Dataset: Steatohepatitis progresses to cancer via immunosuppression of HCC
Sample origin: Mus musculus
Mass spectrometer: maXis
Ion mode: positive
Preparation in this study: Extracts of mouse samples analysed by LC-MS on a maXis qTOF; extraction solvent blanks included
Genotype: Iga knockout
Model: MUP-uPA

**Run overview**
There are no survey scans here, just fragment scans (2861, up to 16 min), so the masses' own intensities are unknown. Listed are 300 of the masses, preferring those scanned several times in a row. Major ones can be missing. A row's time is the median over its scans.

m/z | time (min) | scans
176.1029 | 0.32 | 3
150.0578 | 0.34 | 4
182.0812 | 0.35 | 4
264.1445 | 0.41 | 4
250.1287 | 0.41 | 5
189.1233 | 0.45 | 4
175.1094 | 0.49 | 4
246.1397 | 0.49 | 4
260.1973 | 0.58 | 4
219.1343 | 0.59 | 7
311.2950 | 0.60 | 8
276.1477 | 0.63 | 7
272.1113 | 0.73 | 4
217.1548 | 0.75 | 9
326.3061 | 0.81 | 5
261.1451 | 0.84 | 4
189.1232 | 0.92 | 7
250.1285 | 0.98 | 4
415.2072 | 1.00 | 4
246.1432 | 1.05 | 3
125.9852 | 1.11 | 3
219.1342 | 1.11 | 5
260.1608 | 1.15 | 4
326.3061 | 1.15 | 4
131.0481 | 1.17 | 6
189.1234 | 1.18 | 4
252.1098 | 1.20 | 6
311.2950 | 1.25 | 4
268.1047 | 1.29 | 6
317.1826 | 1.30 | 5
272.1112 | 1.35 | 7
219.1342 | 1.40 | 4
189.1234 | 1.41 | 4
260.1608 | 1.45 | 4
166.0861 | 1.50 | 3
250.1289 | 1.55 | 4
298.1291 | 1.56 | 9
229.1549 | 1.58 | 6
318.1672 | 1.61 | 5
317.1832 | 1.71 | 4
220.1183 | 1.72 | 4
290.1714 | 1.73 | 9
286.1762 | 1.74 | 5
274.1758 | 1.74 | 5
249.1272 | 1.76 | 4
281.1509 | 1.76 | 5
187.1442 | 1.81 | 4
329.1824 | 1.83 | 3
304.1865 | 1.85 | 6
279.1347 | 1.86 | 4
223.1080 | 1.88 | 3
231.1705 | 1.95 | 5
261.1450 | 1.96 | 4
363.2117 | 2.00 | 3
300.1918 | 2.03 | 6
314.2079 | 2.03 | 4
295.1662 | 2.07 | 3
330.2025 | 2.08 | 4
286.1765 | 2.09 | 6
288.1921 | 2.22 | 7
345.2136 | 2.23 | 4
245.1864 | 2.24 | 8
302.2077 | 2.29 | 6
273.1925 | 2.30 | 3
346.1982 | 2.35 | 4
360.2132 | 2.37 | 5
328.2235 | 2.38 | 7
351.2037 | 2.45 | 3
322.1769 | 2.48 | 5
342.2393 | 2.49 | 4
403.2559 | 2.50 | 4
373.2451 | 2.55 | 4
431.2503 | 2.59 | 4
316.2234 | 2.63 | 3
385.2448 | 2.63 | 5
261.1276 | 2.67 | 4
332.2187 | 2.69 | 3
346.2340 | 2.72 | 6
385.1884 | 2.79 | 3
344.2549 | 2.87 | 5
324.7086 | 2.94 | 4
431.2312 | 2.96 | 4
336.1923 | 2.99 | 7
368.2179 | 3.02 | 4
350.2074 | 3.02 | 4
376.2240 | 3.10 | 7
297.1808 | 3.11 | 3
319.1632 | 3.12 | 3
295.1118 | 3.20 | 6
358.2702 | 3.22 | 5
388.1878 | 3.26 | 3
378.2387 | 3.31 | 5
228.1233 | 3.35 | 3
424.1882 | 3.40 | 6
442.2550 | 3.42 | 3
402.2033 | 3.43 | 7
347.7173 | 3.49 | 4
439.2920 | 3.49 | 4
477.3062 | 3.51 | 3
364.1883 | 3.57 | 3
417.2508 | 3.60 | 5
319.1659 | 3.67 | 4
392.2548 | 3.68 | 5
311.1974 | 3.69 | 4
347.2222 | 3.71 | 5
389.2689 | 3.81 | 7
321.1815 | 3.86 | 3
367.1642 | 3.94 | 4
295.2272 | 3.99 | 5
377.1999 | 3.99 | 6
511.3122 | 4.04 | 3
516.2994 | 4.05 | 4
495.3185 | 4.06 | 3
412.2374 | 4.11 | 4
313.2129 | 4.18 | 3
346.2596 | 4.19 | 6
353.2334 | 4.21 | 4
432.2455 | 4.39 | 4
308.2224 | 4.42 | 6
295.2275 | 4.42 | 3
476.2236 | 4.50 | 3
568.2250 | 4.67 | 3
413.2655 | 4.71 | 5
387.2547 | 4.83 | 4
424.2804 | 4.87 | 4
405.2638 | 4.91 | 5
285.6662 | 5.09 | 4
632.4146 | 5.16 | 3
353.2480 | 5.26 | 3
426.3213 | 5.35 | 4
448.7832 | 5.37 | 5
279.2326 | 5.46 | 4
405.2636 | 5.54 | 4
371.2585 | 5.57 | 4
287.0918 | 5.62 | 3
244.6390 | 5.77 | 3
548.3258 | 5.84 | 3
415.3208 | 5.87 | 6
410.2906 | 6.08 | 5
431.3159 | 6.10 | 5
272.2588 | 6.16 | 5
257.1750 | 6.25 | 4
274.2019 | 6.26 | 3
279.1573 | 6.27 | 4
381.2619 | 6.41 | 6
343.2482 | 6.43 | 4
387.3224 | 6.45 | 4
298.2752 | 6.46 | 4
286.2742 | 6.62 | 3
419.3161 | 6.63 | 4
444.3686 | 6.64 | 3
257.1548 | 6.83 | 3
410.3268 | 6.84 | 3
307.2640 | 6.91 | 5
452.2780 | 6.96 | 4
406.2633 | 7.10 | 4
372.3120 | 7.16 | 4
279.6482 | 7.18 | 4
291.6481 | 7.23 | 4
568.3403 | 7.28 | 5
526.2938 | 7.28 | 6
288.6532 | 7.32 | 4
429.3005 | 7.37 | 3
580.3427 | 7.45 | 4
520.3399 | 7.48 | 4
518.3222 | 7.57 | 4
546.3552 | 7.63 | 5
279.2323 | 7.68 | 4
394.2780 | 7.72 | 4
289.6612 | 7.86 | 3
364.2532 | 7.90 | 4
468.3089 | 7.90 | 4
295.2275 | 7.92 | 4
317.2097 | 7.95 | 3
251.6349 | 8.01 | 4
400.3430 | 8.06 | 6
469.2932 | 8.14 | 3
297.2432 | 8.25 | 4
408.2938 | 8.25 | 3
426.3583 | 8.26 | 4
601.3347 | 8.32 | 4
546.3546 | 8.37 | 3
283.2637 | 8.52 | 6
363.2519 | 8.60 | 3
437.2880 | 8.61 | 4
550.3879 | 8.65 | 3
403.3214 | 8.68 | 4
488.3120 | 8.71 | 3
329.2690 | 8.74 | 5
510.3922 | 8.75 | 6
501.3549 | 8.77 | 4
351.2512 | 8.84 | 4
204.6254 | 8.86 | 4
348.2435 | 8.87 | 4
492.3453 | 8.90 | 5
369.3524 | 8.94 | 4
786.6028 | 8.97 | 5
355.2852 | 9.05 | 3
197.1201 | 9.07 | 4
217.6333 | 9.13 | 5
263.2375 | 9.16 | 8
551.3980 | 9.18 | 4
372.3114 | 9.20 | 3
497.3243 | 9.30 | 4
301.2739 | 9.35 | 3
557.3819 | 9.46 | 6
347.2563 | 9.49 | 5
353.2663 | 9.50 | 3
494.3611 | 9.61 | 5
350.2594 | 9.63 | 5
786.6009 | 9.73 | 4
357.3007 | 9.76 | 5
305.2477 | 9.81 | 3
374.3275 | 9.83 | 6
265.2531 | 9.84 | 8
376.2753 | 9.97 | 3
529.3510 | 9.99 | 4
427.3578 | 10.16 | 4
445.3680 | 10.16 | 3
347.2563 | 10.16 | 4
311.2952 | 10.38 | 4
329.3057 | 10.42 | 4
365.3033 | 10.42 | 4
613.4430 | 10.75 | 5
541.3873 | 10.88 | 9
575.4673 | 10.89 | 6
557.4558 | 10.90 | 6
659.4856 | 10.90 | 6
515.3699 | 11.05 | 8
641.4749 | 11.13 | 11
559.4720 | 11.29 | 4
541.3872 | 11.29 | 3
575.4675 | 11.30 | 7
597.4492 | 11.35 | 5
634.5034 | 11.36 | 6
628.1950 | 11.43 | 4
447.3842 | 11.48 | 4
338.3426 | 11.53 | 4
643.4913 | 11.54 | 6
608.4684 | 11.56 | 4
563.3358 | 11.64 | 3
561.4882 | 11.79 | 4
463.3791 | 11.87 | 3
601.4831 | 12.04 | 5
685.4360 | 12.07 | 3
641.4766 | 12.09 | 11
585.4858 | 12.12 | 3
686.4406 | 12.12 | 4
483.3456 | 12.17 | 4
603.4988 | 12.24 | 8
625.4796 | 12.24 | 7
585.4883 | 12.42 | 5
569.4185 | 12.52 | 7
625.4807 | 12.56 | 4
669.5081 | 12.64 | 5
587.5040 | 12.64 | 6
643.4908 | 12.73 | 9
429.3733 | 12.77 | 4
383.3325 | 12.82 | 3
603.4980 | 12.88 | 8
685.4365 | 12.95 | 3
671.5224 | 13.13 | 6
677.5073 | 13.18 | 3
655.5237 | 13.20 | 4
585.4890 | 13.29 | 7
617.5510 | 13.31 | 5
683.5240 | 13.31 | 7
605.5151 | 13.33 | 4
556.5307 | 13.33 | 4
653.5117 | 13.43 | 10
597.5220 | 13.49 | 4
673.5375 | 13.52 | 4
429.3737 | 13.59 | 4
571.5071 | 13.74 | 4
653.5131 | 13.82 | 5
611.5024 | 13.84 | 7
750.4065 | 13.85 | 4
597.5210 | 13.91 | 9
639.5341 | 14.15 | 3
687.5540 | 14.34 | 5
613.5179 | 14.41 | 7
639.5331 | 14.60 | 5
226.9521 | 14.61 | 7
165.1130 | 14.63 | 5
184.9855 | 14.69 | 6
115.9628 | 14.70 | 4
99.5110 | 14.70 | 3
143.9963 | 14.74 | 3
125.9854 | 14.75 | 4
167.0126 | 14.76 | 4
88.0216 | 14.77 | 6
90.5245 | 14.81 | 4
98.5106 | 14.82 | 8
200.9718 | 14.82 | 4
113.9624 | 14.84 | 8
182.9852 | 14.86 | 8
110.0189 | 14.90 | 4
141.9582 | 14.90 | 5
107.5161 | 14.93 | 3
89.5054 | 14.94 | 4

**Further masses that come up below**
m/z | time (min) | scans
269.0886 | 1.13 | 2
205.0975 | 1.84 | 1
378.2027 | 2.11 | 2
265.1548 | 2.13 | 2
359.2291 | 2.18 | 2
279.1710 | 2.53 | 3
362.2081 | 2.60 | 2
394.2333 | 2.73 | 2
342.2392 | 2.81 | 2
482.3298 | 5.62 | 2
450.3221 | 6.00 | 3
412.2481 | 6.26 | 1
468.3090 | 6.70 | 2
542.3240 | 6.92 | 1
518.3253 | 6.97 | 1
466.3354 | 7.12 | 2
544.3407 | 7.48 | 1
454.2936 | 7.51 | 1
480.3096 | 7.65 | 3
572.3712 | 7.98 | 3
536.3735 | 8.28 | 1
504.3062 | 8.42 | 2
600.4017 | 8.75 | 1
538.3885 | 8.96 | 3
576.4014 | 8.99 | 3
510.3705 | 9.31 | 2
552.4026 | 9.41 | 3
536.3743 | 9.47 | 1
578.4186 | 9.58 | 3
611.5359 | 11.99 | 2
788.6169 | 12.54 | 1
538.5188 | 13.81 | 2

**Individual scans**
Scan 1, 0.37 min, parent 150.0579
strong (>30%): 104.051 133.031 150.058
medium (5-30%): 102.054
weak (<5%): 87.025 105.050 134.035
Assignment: Neutral losses: NH3 to 133.031, CH2O2 to 104.051, CH4S to 102.054. [M+H]+ of C5H11NO2S, probably Methionine, CSCCC(N)C(=O)O. This scan alone may not settle the call. (p = 0.75).
Structure candidates for C5H11NO2S [M+H]+, most likely first:
  Methionine, CSCCC(N)C(=O)O, p=75%
  other, p=25%

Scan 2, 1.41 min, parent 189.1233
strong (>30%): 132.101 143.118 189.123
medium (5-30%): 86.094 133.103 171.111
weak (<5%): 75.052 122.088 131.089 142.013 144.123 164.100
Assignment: Assigned product ions: 143.118 C7H15N2O+, 132.101 C6H14NO2+. Neutral formula C8H16N2O3 ([M+H]+); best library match Gly-Leu, SMILES CC(C)CC(NC(=O)CN)C(=O)O. Stereochemistry is not determined.

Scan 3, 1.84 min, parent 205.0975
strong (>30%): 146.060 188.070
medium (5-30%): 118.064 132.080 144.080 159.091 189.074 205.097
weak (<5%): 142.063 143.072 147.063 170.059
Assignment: Tryptophan, C11H12N2O2, [M+H]+, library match (level 2). SMILES NC(Cc1c[nH]c2ccccc12)C(=O)O The spectrum does not separate it from O=C(O)CNCc1c[nH]c2ccccc12.

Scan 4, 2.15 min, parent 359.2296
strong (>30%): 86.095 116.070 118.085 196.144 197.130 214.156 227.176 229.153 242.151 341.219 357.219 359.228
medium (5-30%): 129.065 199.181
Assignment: Fragments: 196.144 C10H18N3O+, 116.070 C5H10NO2+, 86.095 C5H12N+. Tentatively Gln-Val-Leu, CC(C)CC(NC(=O)C(NC(=O)C(N)CCC(N)=O)C(C)C)C(=O)O or a related isomer (C16H30N4O5, [M+H]+). (p = 0.50)

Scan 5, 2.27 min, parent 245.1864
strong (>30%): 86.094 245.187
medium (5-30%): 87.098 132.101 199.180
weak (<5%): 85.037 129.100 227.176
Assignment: Losses: CH2O2 (formic acid (or H2O + CO)) to 199.180. C12H24N2O3, seen as [M+H]+. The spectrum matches Leucylleucine, CC(C)CC(N)C(=O)NC(CC(C)C)C(=O)O (MSI level 2). Ambiguous: H-Leu-Ile-OH (CCC(C)C(NC(=O)C(N)CC(C)C)C(=O)O) fits too.

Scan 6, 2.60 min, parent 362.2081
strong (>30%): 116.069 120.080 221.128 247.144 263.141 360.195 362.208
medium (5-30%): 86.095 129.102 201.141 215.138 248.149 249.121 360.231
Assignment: Fragments: 247.144 C14H19N2O2+, 221.128 C12H17N2O2+, 215.138 C10H19N2O3+, 129.102 C6H13N2O+, 120.080 C8H10N+, 116.069 C5H10NO2+. Tentatively Val-Phe-Pro, CC(C)C(N)C(=O)NC(Cc1ccccc1)C(=O)N1CCCC1C(=O)O or a related isomer (C19H27N3O4, [M+H]+). (p = 0.51) Likely class: Carboxylic acids and derivatives.

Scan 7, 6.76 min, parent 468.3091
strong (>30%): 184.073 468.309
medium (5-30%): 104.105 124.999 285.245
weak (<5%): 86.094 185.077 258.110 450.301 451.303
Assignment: Fragment formulas: 184.073 C5H15NO4P+, 124.999 C2H6O4P+. [M+H]+ of LPC 14:0, C22H46NO7P (rule-based lipid annotation).

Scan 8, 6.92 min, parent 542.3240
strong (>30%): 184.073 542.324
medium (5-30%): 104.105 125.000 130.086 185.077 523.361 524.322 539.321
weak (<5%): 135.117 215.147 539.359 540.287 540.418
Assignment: Peaks explained: 184.073 C5H15NO4P+, 130.086 C6H12NO2+. Probably LPC 20:5, C28H48NO7P, as [M+H]+. (p = 0.75)

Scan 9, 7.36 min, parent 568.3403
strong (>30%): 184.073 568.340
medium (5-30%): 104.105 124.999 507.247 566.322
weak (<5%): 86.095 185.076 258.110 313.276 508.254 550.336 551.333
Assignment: Fragment formulas: 184.073 C5H15NO4P+, 124.999 C2H6O4P+. Lipid: LPC 22:6 (C30H50NO7P, [M+H]+). Double-bond position and branching are not determined.

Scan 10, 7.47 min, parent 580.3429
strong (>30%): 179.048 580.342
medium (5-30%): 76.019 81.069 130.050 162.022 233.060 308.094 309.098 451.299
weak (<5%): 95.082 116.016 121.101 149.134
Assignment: Neutral losses: C5H7NO3 to 451.299. Assigned ions: 308.094 C15H18NO4S+, 162.022 C5H8NO3S+, 81.069 C6H9+. Tentatively CC(C)=CCCC(C)=CCCC(C)=CCCC(C)=CCSCC(NC(=O)CCC(N)C(=O)O)C(=O)NCC(=O)O or a related isomer (C30H49N3O6S, [M+H]+). (p = 0.62)

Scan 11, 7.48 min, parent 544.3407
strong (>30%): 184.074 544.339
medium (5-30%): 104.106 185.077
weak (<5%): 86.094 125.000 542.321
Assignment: Fragments: 125.000 C2H6O4P+, 104.106 C5H14NO+. Lipid: LPC 20:4 (C28H50NO7P, [M+H]+).

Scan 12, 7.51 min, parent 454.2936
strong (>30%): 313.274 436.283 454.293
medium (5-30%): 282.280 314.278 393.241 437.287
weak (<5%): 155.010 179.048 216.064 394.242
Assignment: lysophosphatidylethanolamine; LPE 16:0; C21H44NO7P; [M+H]+.

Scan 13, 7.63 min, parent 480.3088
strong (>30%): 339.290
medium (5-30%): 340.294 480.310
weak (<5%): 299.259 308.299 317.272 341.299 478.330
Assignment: [M+H]+ of LPE 18:1, C23H46NO7P (rule-based lipid annotation). The chain is known only by its carbons and double bonds.

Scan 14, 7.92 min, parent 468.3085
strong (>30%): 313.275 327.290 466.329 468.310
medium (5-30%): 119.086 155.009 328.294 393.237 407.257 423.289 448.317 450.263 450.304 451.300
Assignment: Assigned product ions: 393.237 C19H38O6P+, 155.009 C3H8O5P+, 119.086 C9H11+. Fragments are those of a lysophosphatidylethanolamine. Mass fits LPE 17:0, C22H46NO7P, as [M+H]+.

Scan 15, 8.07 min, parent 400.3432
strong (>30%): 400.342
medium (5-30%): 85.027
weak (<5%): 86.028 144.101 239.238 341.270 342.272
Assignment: CAR 16:0, C23H45NO4, [M+H]+; acylcarnitine by its class-specific fragments. The spectrum gives chain length, not branching or attachment site.

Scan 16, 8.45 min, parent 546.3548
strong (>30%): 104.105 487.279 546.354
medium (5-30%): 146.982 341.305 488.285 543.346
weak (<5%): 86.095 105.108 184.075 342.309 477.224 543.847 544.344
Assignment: The precursor loses C3H9N (trimethylamine) to 487.279. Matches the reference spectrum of LPC 18:0: C26H54NO7P, ion [M+Na]+. The spectrum gives chain length, not branching or attachment site.

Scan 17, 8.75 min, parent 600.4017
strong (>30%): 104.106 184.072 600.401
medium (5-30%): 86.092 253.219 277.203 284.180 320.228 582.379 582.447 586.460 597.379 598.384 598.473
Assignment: Fragment formulas: 184.072 C5H15NO4P+, 104.106 C5H14NO+. lysophosphatidylcholine; LPC 24:4; C32H58NO7P; [M+H]+. The chain is known only by its carbons and double bonds.

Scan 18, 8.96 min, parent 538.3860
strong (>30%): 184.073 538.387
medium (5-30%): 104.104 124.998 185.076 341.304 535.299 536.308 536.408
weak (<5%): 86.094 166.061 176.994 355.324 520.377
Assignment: Assigned product ions: 341.304 C21H41O3+, 184.073 C5H15NO4P+, 166.061 C5H13NO3P+, 124.998 C2H6O4P+. Tentatively the lipid LPC 19:0 (C27H56NO7P, [M+H]+).

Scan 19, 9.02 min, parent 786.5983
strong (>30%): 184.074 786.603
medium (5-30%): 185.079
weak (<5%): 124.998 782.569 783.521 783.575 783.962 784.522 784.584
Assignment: [M+H]+ of PC 36:2, C44H84NO8P (rule-based lipid annotation).

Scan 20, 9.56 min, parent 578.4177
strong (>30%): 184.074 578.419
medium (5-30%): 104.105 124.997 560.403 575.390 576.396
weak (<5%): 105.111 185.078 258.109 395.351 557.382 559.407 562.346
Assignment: Fragment formulas: 560.403 C30H59NO6P+, 395.351 C25H47O3+, 258.109 C8H21NO6P+. Level 3: LPC 22:1 | C30H60NO7P | [M+H]+.

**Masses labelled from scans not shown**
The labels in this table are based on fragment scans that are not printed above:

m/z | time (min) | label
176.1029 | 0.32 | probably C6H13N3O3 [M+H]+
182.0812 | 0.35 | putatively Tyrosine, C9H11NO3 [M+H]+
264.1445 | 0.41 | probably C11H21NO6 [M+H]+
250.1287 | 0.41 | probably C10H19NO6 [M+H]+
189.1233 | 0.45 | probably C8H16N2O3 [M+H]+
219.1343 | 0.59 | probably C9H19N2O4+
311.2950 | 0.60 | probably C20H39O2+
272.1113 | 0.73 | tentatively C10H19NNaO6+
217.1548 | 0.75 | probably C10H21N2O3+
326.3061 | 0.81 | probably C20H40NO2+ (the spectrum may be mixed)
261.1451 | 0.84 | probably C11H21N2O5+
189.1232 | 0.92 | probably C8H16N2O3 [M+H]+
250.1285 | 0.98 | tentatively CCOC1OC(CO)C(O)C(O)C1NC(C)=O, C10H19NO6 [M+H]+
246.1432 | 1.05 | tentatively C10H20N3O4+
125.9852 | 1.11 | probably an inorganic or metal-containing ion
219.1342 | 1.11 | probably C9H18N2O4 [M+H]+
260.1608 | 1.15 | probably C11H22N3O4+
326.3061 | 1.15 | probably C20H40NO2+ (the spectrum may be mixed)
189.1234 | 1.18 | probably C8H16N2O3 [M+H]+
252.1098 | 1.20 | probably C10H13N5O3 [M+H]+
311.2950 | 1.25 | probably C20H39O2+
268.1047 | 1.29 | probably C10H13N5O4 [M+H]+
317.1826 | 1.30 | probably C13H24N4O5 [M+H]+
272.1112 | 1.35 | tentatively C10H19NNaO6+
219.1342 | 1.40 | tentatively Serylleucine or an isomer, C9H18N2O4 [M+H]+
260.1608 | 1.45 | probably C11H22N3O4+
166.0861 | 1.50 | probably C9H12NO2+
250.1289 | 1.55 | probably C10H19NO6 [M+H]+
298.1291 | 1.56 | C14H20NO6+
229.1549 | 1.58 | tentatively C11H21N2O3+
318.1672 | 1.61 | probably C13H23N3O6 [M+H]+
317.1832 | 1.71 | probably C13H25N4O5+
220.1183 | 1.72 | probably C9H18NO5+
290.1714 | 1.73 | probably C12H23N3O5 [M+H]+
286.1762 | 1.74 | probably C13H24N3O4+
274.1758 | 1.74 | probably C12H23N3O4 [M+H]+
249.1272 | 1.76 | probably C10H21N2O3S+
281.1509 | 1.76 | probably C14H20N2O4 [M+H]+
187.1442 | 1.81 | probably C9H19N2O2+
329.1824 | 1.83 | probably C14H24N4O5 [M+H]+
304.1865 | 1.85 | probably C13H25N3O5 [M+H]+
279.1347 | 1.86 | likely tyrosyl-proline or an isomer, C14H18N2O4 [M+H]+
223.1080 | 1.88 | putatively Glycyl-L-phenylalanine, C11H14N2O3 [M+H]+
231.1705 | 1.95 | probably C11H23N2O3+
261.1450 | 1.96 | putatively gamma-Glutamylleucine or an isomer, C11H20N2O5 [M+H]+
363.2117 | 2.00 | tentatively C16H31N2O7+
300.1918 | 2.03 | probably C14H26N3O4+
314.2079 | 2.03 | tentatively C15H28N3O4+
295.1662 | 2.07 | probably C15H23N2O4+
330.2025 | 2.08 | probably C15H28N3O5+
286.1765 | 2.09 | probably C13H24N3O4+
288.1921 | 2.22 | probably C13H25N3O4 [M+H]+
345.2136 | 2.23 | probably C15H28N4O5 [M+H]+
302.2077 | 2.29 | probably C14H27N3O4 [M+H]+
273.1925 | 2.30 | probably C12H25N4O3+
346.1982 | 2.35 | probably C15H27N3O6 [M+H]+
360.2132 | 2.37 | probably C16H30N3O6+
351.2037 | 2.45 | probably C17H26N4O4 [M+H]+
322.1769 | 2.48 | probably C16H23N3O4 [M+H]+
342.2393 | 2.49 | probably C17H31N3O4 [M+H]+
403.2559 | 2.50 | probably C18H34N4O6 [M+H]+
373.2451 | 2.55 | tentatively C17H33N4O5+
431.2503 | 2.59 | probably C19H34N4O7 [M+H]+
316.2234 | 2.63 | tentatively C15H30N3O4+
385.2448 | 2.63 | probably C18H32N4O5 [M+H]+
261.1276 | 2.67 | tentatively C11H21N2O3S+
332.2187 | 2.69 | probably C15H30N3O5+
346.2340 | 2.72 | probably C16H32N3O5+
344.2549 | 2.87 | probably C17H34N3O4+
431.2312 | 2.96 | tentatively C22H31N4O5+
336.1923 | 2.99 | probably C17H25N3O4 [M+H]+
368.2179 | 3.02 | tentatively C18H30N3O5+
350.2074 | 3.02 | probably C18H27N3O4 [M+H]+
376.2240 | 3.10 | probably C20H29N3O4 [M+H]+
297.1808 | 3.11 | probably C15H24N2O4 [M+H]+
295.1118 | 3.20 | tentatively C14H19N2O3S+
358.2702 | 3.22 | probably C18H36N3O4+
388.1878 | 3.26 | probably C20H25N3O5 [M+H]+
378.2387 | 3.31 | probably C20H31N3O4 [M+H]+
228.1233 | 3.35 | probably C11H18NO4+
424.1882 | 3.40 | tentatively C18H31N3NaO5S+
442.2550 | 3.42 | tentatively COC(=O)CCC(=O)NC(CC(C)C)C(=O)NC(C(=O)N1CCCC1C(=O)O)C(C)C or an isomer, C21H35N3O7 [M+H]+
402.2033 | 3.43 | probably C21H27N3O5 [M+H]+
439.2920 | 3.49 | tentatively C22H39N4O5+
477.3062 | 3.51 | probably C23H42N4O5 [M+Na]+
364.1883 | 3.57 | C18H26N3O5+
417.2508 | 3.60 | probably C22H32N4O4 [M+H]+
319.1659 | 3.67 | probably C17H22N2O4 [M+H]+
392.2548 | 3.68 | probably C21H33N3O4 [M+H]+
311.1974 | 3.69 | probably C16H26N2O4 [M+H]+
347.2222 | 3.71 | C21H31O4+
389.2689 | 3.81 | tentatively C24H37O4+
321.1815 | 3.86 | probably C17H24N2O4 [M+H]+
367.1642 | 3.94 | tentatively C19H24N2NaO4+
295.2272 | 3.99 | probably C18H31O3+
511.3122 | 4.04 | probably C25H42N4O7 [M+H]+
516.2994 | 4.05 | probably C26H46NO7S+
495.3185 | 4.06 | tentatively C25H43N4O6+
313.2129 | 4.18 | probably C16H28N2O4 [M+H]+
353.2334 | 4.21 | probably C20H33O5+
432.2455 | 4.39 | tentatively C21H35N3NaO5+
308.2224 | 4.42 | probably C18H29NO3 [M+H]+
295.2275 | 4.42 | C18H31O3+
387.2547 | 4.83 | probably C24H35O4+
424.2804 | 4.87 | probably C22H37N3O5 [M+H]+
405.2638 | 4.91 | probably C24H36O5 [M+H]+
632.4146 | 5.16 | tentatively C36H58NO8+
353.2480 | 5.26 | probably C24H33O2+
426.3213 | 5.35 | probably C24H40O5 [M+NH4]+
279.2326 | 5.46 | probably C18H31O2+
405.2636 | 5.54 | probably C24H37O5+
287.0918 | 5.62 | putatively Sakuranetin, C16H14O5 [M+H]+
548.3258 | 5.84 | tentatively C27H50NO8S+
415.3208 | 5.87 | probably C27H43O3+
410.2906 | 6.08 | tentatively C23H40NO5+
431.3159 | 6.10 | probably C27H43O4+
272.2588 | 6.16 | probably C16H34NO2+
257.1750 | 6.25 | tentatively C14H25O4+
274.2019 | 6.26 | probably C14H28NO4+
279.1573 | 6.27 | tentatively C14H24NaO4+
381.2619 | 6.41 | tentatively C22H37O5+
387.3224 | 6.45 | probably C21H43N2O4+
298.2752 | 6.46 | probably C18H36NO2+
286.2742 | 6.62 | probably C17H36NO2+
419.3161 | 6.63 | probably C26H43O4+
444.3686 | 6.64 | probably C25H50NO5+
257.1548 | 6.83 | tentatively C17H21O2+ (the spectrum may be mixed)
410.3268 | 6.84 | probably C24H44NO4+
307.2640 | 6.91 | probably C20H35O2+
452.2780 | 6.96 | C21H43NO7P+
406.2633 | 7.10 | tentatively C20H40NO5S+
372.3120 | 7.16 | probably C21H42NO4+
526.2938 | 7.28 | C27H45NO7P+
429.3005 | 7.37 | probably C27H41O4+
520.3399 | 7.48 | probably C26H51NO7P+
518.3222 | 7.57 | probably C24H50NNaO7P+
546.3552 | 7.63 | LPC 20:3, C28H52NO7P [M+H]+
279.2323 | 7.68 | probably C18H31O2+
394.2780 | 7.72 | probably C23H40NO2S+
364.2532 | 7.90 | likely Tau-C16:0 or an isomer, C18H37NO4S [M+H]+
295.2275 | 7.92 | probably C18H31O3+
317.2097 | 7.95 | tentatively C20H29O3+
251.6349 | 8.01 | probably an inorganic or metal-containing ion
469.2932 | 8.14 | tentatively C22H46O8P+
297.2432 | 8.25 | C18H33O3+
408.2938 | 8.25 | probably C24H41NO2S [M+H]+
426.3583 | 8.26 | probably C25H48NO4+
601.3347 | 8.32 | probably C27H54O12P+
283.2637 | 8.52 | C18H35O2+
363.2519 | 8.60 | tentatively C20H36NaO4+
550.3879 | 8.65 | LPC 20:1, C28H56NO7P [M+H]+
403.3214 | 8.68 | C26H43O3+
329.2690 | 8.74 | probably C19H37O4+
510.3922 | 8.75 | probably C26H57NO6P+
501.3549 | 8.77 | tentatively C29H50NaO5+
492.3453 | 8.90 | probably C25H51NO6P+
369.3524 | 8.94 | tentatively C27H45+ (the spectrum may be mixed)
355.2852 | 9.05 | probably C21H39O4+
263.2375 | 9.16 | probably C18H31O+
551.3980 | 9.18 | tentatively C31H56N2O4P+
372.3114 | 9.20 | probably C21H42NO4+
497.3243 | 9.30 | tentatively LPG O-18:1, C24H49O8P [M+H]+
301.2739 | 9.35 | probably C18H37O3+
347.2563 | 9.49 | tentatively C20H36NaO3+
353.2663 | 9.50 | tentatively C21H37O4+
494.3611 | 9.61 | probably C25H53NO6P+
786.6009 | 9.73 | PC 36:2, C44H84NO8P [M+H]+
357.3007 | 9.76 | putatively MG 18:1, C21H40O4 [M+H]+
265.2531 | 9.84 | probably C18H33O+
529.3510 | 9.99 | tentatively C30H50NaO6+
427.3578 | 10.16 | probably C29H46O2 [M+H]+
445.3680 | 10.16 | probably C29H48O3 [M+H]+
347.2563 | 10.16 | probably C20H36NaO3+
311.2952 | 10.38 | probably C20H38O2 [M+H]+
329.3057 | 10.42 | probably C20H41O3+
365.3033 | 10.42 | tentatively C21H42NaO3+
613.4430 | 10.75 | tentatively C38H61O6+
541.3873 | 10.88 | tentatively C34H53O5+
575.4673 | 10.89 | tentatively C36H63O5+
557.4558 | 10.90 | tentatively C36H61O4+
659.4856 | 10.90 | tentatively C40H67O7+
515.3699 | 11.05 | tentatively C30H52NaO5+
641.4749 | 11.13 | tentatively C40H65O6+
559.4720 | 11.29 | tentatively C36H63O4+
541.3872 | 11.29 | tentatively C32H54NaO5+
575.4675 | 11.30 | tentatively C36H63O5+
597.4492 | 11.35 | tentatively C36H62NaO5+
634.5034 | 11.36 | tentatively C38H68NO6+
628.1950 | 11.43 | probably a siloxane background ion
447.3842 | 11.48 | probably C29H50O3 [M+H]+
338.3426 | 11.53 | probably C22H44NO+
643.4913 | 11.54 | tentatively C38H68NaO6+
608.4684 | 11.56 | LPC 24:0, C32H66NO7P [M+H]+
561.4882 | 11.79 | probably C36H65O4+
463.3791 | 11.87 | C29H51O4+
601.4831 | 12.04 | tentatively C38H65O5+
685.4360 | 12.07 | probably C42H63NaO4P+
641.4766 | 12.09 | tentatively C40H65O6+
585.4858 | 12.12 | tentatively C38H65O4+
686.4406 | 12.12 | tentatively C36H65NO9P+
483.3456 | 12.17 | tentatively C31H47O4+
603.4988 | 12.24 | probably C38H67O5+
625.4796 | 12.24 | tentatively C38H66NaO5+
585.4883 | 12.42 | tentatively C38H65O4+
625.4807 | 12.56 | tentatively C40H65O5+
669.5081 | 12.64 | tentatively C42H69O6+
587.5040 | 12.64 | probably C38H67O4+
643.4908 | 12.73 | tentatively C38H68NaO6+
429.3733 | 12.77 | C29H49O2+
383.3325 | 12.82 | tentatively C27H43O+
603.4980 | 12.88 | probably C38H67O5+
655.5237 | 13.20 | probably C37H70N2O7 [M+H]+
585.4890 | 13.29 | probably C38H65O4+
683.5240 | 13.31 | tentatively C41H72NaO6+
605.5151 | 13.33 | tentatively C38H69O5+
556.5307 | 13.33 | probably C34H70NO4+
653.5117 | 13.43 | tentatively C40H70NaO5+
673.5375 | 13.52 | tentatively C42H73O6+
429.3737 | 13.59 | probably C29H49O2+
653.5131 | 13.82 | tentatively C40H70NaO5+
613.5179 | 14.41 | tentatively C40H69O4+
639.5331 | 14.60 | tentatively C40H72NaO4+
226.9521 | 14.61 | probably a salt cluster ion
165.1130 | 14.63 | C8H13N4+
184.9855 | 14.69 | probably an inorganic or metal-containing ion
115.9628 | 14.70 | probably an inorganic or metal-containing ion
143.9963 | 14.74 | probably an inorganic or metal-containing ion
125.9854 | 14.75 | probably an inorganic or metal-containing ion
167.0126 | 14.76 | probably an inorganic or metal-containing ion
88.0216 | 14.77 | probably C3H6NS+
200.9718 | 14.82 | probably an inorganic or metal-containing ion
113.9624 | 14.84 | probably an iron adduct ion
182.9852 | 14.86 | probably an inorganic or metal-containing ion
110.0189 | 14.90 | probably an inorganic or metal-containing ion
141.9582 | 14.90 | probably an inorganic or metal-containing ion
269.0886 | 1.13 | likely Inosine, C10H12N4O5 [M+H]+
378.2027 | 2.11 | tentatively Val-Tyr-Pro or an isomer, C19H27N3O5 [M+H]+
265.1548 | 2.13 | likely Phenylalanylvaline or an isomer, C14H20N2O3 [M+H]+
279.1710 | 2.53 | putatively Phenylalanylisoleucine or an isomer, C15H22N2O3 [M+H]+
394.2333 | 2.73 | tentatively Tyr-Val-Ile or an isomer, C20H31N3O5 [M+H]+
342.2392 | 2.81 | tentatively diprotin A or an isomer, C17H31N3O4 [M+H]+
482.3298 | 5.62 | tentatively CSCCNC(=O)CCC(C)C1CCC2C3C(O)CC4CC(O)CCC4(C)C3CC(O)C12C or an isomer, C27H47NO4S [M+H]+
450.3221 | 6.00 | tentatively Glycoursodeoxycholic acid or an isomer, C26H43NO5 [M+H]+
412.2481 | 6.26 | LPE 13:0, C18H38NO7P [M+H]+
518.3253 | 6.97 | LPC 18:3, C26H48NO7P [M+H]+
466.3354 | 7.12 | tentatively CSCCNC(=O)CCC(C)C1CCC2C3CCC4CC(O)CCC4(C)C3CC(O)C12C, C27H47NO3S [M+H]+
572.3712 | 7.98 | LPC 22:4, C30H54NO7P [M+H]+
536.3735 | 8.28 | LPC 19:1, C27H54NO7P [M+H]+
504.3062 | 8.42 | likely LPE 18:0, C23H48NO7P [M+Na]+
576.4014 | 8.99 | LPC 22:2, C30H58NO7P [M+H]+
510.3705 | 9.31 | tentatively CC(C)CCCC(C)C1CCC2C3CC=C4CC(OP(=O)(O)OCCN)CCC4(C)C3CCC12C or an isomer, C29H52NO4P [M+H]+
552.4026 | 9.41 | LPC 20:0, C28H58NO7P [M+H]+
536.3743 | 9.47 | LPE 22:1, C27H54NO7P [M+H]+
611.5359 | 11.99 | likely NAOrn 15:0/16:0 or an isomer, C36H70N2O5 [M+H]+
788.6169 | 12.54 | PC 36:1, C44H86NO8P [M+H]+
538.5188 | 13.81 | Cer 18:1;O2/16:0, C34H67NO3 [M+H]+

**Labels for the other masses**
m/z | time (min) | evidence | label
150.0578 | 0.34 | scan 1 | likely Methionine, C5H11NO2S [M+H]+
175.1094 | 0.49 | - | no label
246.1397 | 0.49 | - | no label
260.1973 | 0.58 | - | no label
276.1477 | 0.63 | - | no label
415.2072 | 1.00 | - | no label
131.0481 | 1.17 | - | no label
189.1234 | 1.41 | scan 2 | putatively Gly-Leu or an isomer, C8H16N2O3 [M+H]+
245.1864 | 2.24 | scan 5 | putatively Leucylleucine or an isomer, C12H24N2O3 [M+H]+
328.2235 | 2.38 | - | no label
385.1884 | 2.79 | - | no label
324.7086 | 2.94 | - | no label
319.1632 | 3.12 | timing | probably [M+Na]+ of the molecule that gives 297.1808 (C15H24N2O4)
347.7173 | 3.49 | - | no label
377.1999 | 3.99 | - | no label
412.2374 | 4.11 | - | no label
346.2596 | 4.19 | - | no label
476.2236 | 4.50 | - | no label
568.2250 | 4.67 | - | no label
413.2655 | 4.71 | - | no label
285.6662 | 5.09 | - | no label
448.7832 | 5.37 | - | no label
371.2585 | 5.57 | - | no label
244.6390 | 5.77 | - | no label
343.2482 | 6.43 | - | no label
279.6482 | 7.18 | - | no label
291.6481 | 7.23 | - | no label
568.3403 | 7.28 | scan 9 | LPC 22:6, C30H50NO7P [M+H]+
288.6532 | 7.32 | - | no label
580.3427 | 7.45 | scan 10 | tentatively CC(C)=CCCC(C)=CCCC(C)=CCCC(C)=CCSCC(NC(=O)CCC(N)C(=O)O)C(=O)NCC(=O)O or an isomer, C30H49N3O6S [M+H]+
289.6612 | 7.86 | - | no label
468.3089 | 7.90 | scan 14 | LPE 17:0, C22H46NO7P [M+H]+
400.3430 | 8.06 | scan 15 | CAR 16:0, C23H45NO4 [M+H]+
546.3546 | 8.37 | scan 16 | putatively LPC 18:0, C26H54NO7P [M+Na]+
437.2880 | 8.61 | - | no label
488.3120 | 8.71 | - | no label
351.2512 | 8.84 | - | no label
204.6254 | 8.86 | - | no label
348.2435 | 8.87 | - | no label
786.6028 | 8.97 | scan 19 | PC 36:2, C44H84NO8P [M+H]+
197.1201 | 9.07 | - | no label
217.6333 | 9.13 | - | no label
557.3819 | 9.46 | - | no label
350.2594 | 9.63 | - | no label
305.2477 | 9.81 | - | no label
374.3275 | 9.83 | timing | probably [M+NH4]+ of the molecule that gives 357.3007 (putatively MG 18:1)
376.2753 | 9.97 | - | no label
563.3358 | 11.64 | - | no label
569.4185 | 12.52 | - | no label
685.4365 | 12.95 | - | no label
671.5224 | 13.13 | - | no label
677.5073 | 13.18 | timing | probably [M+Na]+ of the molecule that gives 655.5237 (C37H70N2O7)
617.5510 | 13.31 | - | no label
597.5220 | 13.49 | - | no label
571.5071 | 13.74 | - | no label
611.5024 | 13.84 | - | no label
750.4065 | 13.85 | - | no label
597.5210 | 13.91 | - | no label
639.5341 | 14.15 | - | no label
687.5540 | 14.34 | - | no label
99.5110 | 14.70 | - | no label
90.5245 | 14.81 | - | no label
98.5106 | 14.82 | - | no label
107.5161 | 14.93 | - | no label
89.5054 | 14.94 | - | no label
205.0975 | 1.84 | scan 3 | putatively Tryptophan or an isomer, C11H12N2O2 [M+H]+
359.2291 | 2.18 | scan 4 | tentatively Gln-Val-Leu or an isomer, C16H30N4O5 [M+H]+
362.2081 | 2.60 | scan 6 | tentatively Val-Phe-Pro or an isomer, C19H27N3O4 [M+H]+
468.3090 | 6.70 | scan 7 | LPC 14:0, C22H46NO7P [M+H]+
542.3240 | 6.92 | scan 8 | likely LPC 20:5, C28H48NO7P [M+H]+
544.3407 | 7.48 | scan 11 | LPC 20:4, C28H50NO7P [M+H]+
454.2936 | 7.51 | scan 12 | LPE 16:0, C21H44NO7P [M+H]+
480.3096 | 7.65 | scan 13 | LPE 18:1, C23H46NO7P [M+H]+
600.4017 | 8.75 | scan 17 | LPC 24:4, C32H58NO7P [M+H]+
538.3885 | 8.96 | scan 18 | tentatively LPC 19:0, C27H56NO7P [M+H]+
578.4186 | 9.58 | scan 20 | LPC 22:1, C30H60NO7P [M+H]+

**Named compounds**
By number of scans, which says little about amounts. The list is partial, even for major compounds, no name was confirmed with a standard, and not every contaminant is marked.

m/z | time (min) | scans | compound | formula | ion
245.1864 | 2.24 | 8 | putatively Leucylleucine or an isomer | C12H24N2O3 | [M+H]+
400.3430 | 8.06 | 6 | CAR 16:0 | C23H45NO4 | [M+H]+
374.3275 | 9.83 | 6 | putatively MG 18:1 | C21H40O4 | probably [M+NH4]+
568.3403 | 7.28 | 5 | LPC 22:6 | C30H50NO7P | [M+H]+
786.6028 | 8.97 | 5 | PC 36:2 | C44H84NO8P | [M+H]+
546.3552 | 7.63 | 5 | LPC 20:3 | C28H52NO7P | [M+H]+
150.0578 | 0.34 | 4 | likely Methionine | C5H11NO2S | [M+H]+
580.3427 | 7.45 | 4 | tentatively CC(C)=CCCC(C)=CCCC(C)=CCCC(C)=CCSCC(NC(=O)CCC(N)C(=O)O)C(=O)NCC(=O)O or an isomer | C30H49N3O6S | [M+H]+
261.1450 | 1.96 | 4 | putatively gamma-Glutamylleucine or an isomer | C11H20N2O5 | [M+H]+
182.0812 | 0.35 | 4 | putatively Tyrosine | C9H11NO3 | [M+H]+
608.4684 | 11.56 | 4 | LPC 24:0 | C32H66NO7P | [M+H]+
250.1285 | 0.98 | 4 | tentatively CCOC1OC(CO)C(O)C(O)C1NC(C)=O | C10H19NO6 | [M+H]+
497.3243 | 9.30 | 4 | tentatively LPG O-18:1 | C24H49O8P | [M+H]+
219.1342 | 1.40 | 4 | tentatively Serylleucine or an isomer | C9H18N2O4 | [M+H]+
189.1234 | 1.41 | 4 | putatively Gly-Leu or an isomer | C8H16N2O3 | [M+H]+
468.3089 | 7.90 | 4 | LPE 17:0 | C22H46NO7P | [M+H]+
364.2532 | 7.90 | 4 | likely Tau-C16:0 or an isomer | C18H37NO4S | [M+H]+
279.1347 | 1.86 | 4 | likely tyrosyl-proline or an isomer | C14H18N2O4 | [M+H]+
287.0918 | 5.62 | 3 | putatively Sakuranetin | C16H14O5 | [M+H]+
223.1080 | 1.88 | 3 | putatively Glycyl-L-phenylalanine | C11H14N2O3 | [M+H]+
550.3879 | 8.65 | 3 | LPC 20:1 | C28H56NO7P | [M+H]+
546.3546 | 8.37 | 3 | putatively LPC 18:0 | C26H54NO7P | [M+Na]+
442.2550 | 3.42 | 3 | tentatively COC(=O)CCC(=O)NC(CC(C)C)C(=O)NC(C(=O)N1CCCC1C(=O)O)C(C)C or an isomer | C21H35N3O7 | [M+H]+
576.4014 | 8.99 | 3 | LPC 22:2 | C30H58NO7P | [M+H]+
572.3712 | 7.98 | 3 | LPC 22:4 | C30H54NO7P | [M+H]+
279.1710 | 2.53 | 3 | putatively Phenylalanylisoleucine or an isomer | C15H22N2O3 | [M+H]+
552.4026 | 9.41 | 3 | LPC 20:0 | C28H58NO7P | [M+H]+
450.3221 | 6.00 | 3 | tentatively Glycoursodeoxycholic acid or an isomer | C26H43NO5 | [M+H]+
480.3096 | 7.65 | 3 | LPE 18:1 | C23H46NO7P | [M+H]+
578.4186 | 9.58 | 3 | LPC 22:1 | C30H60NO7P | [M+H]+
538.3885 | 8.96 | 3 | tentatively LPC 19:0 | C27H56NO7P | [M+H]+
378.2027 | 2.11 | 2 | tentatively Val-Tyr-Pro or an isomer | C19H27N3O5 | [M+H]+
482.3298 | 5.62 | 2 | tentatively CSCCNC(=O)CCC(C)C1CCC2C3C(O)CC4CC(O)CCC4(C)C3CC(O)C12C or an isomer | C27H47NO4S | [M+H]+
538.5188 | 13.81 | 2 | Cer 18:1;O2/16:0 | C34H67NO3 | [M+H]+
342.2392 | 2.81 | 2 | tentatively diprotin A or an isomer | C17H31N3O4 | [M+H]+
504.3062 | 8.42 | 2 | likely LPE 18:0 | C23H48NO7P | [M+Na]+
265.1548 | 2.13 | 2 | likely Phenylalanylvaline or an isomer | C14H20N2O3 | [M+H]+
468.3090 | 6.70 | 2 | LPC 14:0 | C22H46NO7P | [M+H]+
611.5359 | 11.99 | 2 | likely NAOrn 15:0/16:0 or an isomer | C36H70N2O5 | [M+H]+
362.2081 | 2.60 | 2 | tentatively Val-Phe-Pro or an isomer | C19H27N3O4 | [M+H]+
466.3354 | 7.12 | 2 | tentatively CSCCNC(=O)CCC(C)C1CCC2C3CCC4CC(O)CCC4(C)C3CC(O)C12C | C27H47NO3S | [M+H]+
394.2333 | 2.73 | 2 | tentatively Tyr-Val-Ile or an isomer | C20H31N3O5 | [M+H]+
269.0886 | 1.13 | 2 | likely Inosine | C10H12N4O5 | [M+H]+
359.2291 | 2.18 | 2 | tentatively Gln-Val-Leu or an isomer | C16H30N4O5 | [M+H]+
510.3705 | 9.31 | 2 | tentatively CC(C)CCCC(C)C1CCC2C3CC=C4CC(OP(=O)(O)OCCN)CCC4(C)C3CCC12C or an isomer | C29H52NO4P | [M+H]+
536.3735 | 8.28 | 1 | LPC 19:1 | C27H54NO7P | [M+H]+
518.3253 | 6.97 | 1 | LPC 18:3 | C26H48NO7P | [M+H]+
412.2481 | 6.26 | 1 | LPE 13:0 | C18H38NO7P | [M+H]+
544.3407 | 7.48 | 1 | LPC 20:4 | C28H50NO7P | [M+H]+
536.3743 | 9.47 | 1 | LPE 22:1 | C27H54NO7P | [M+H]+
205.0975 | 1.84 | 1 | putatively Tryptophan or an isomer | C11H12N2O2 | [M+H]+
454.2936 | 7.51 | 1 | LPE 16:0 | C21H44NO7P | [M+H]+
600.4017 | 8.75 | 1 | LPC 24:4 | C32H58NO7P | [M+H]+
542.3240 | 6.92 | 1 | likely LPC 20:5 | C28H48NO7P | [M+H]+
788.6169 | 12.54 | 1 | PC 36:1 | C44H86NO8P | [M+H]+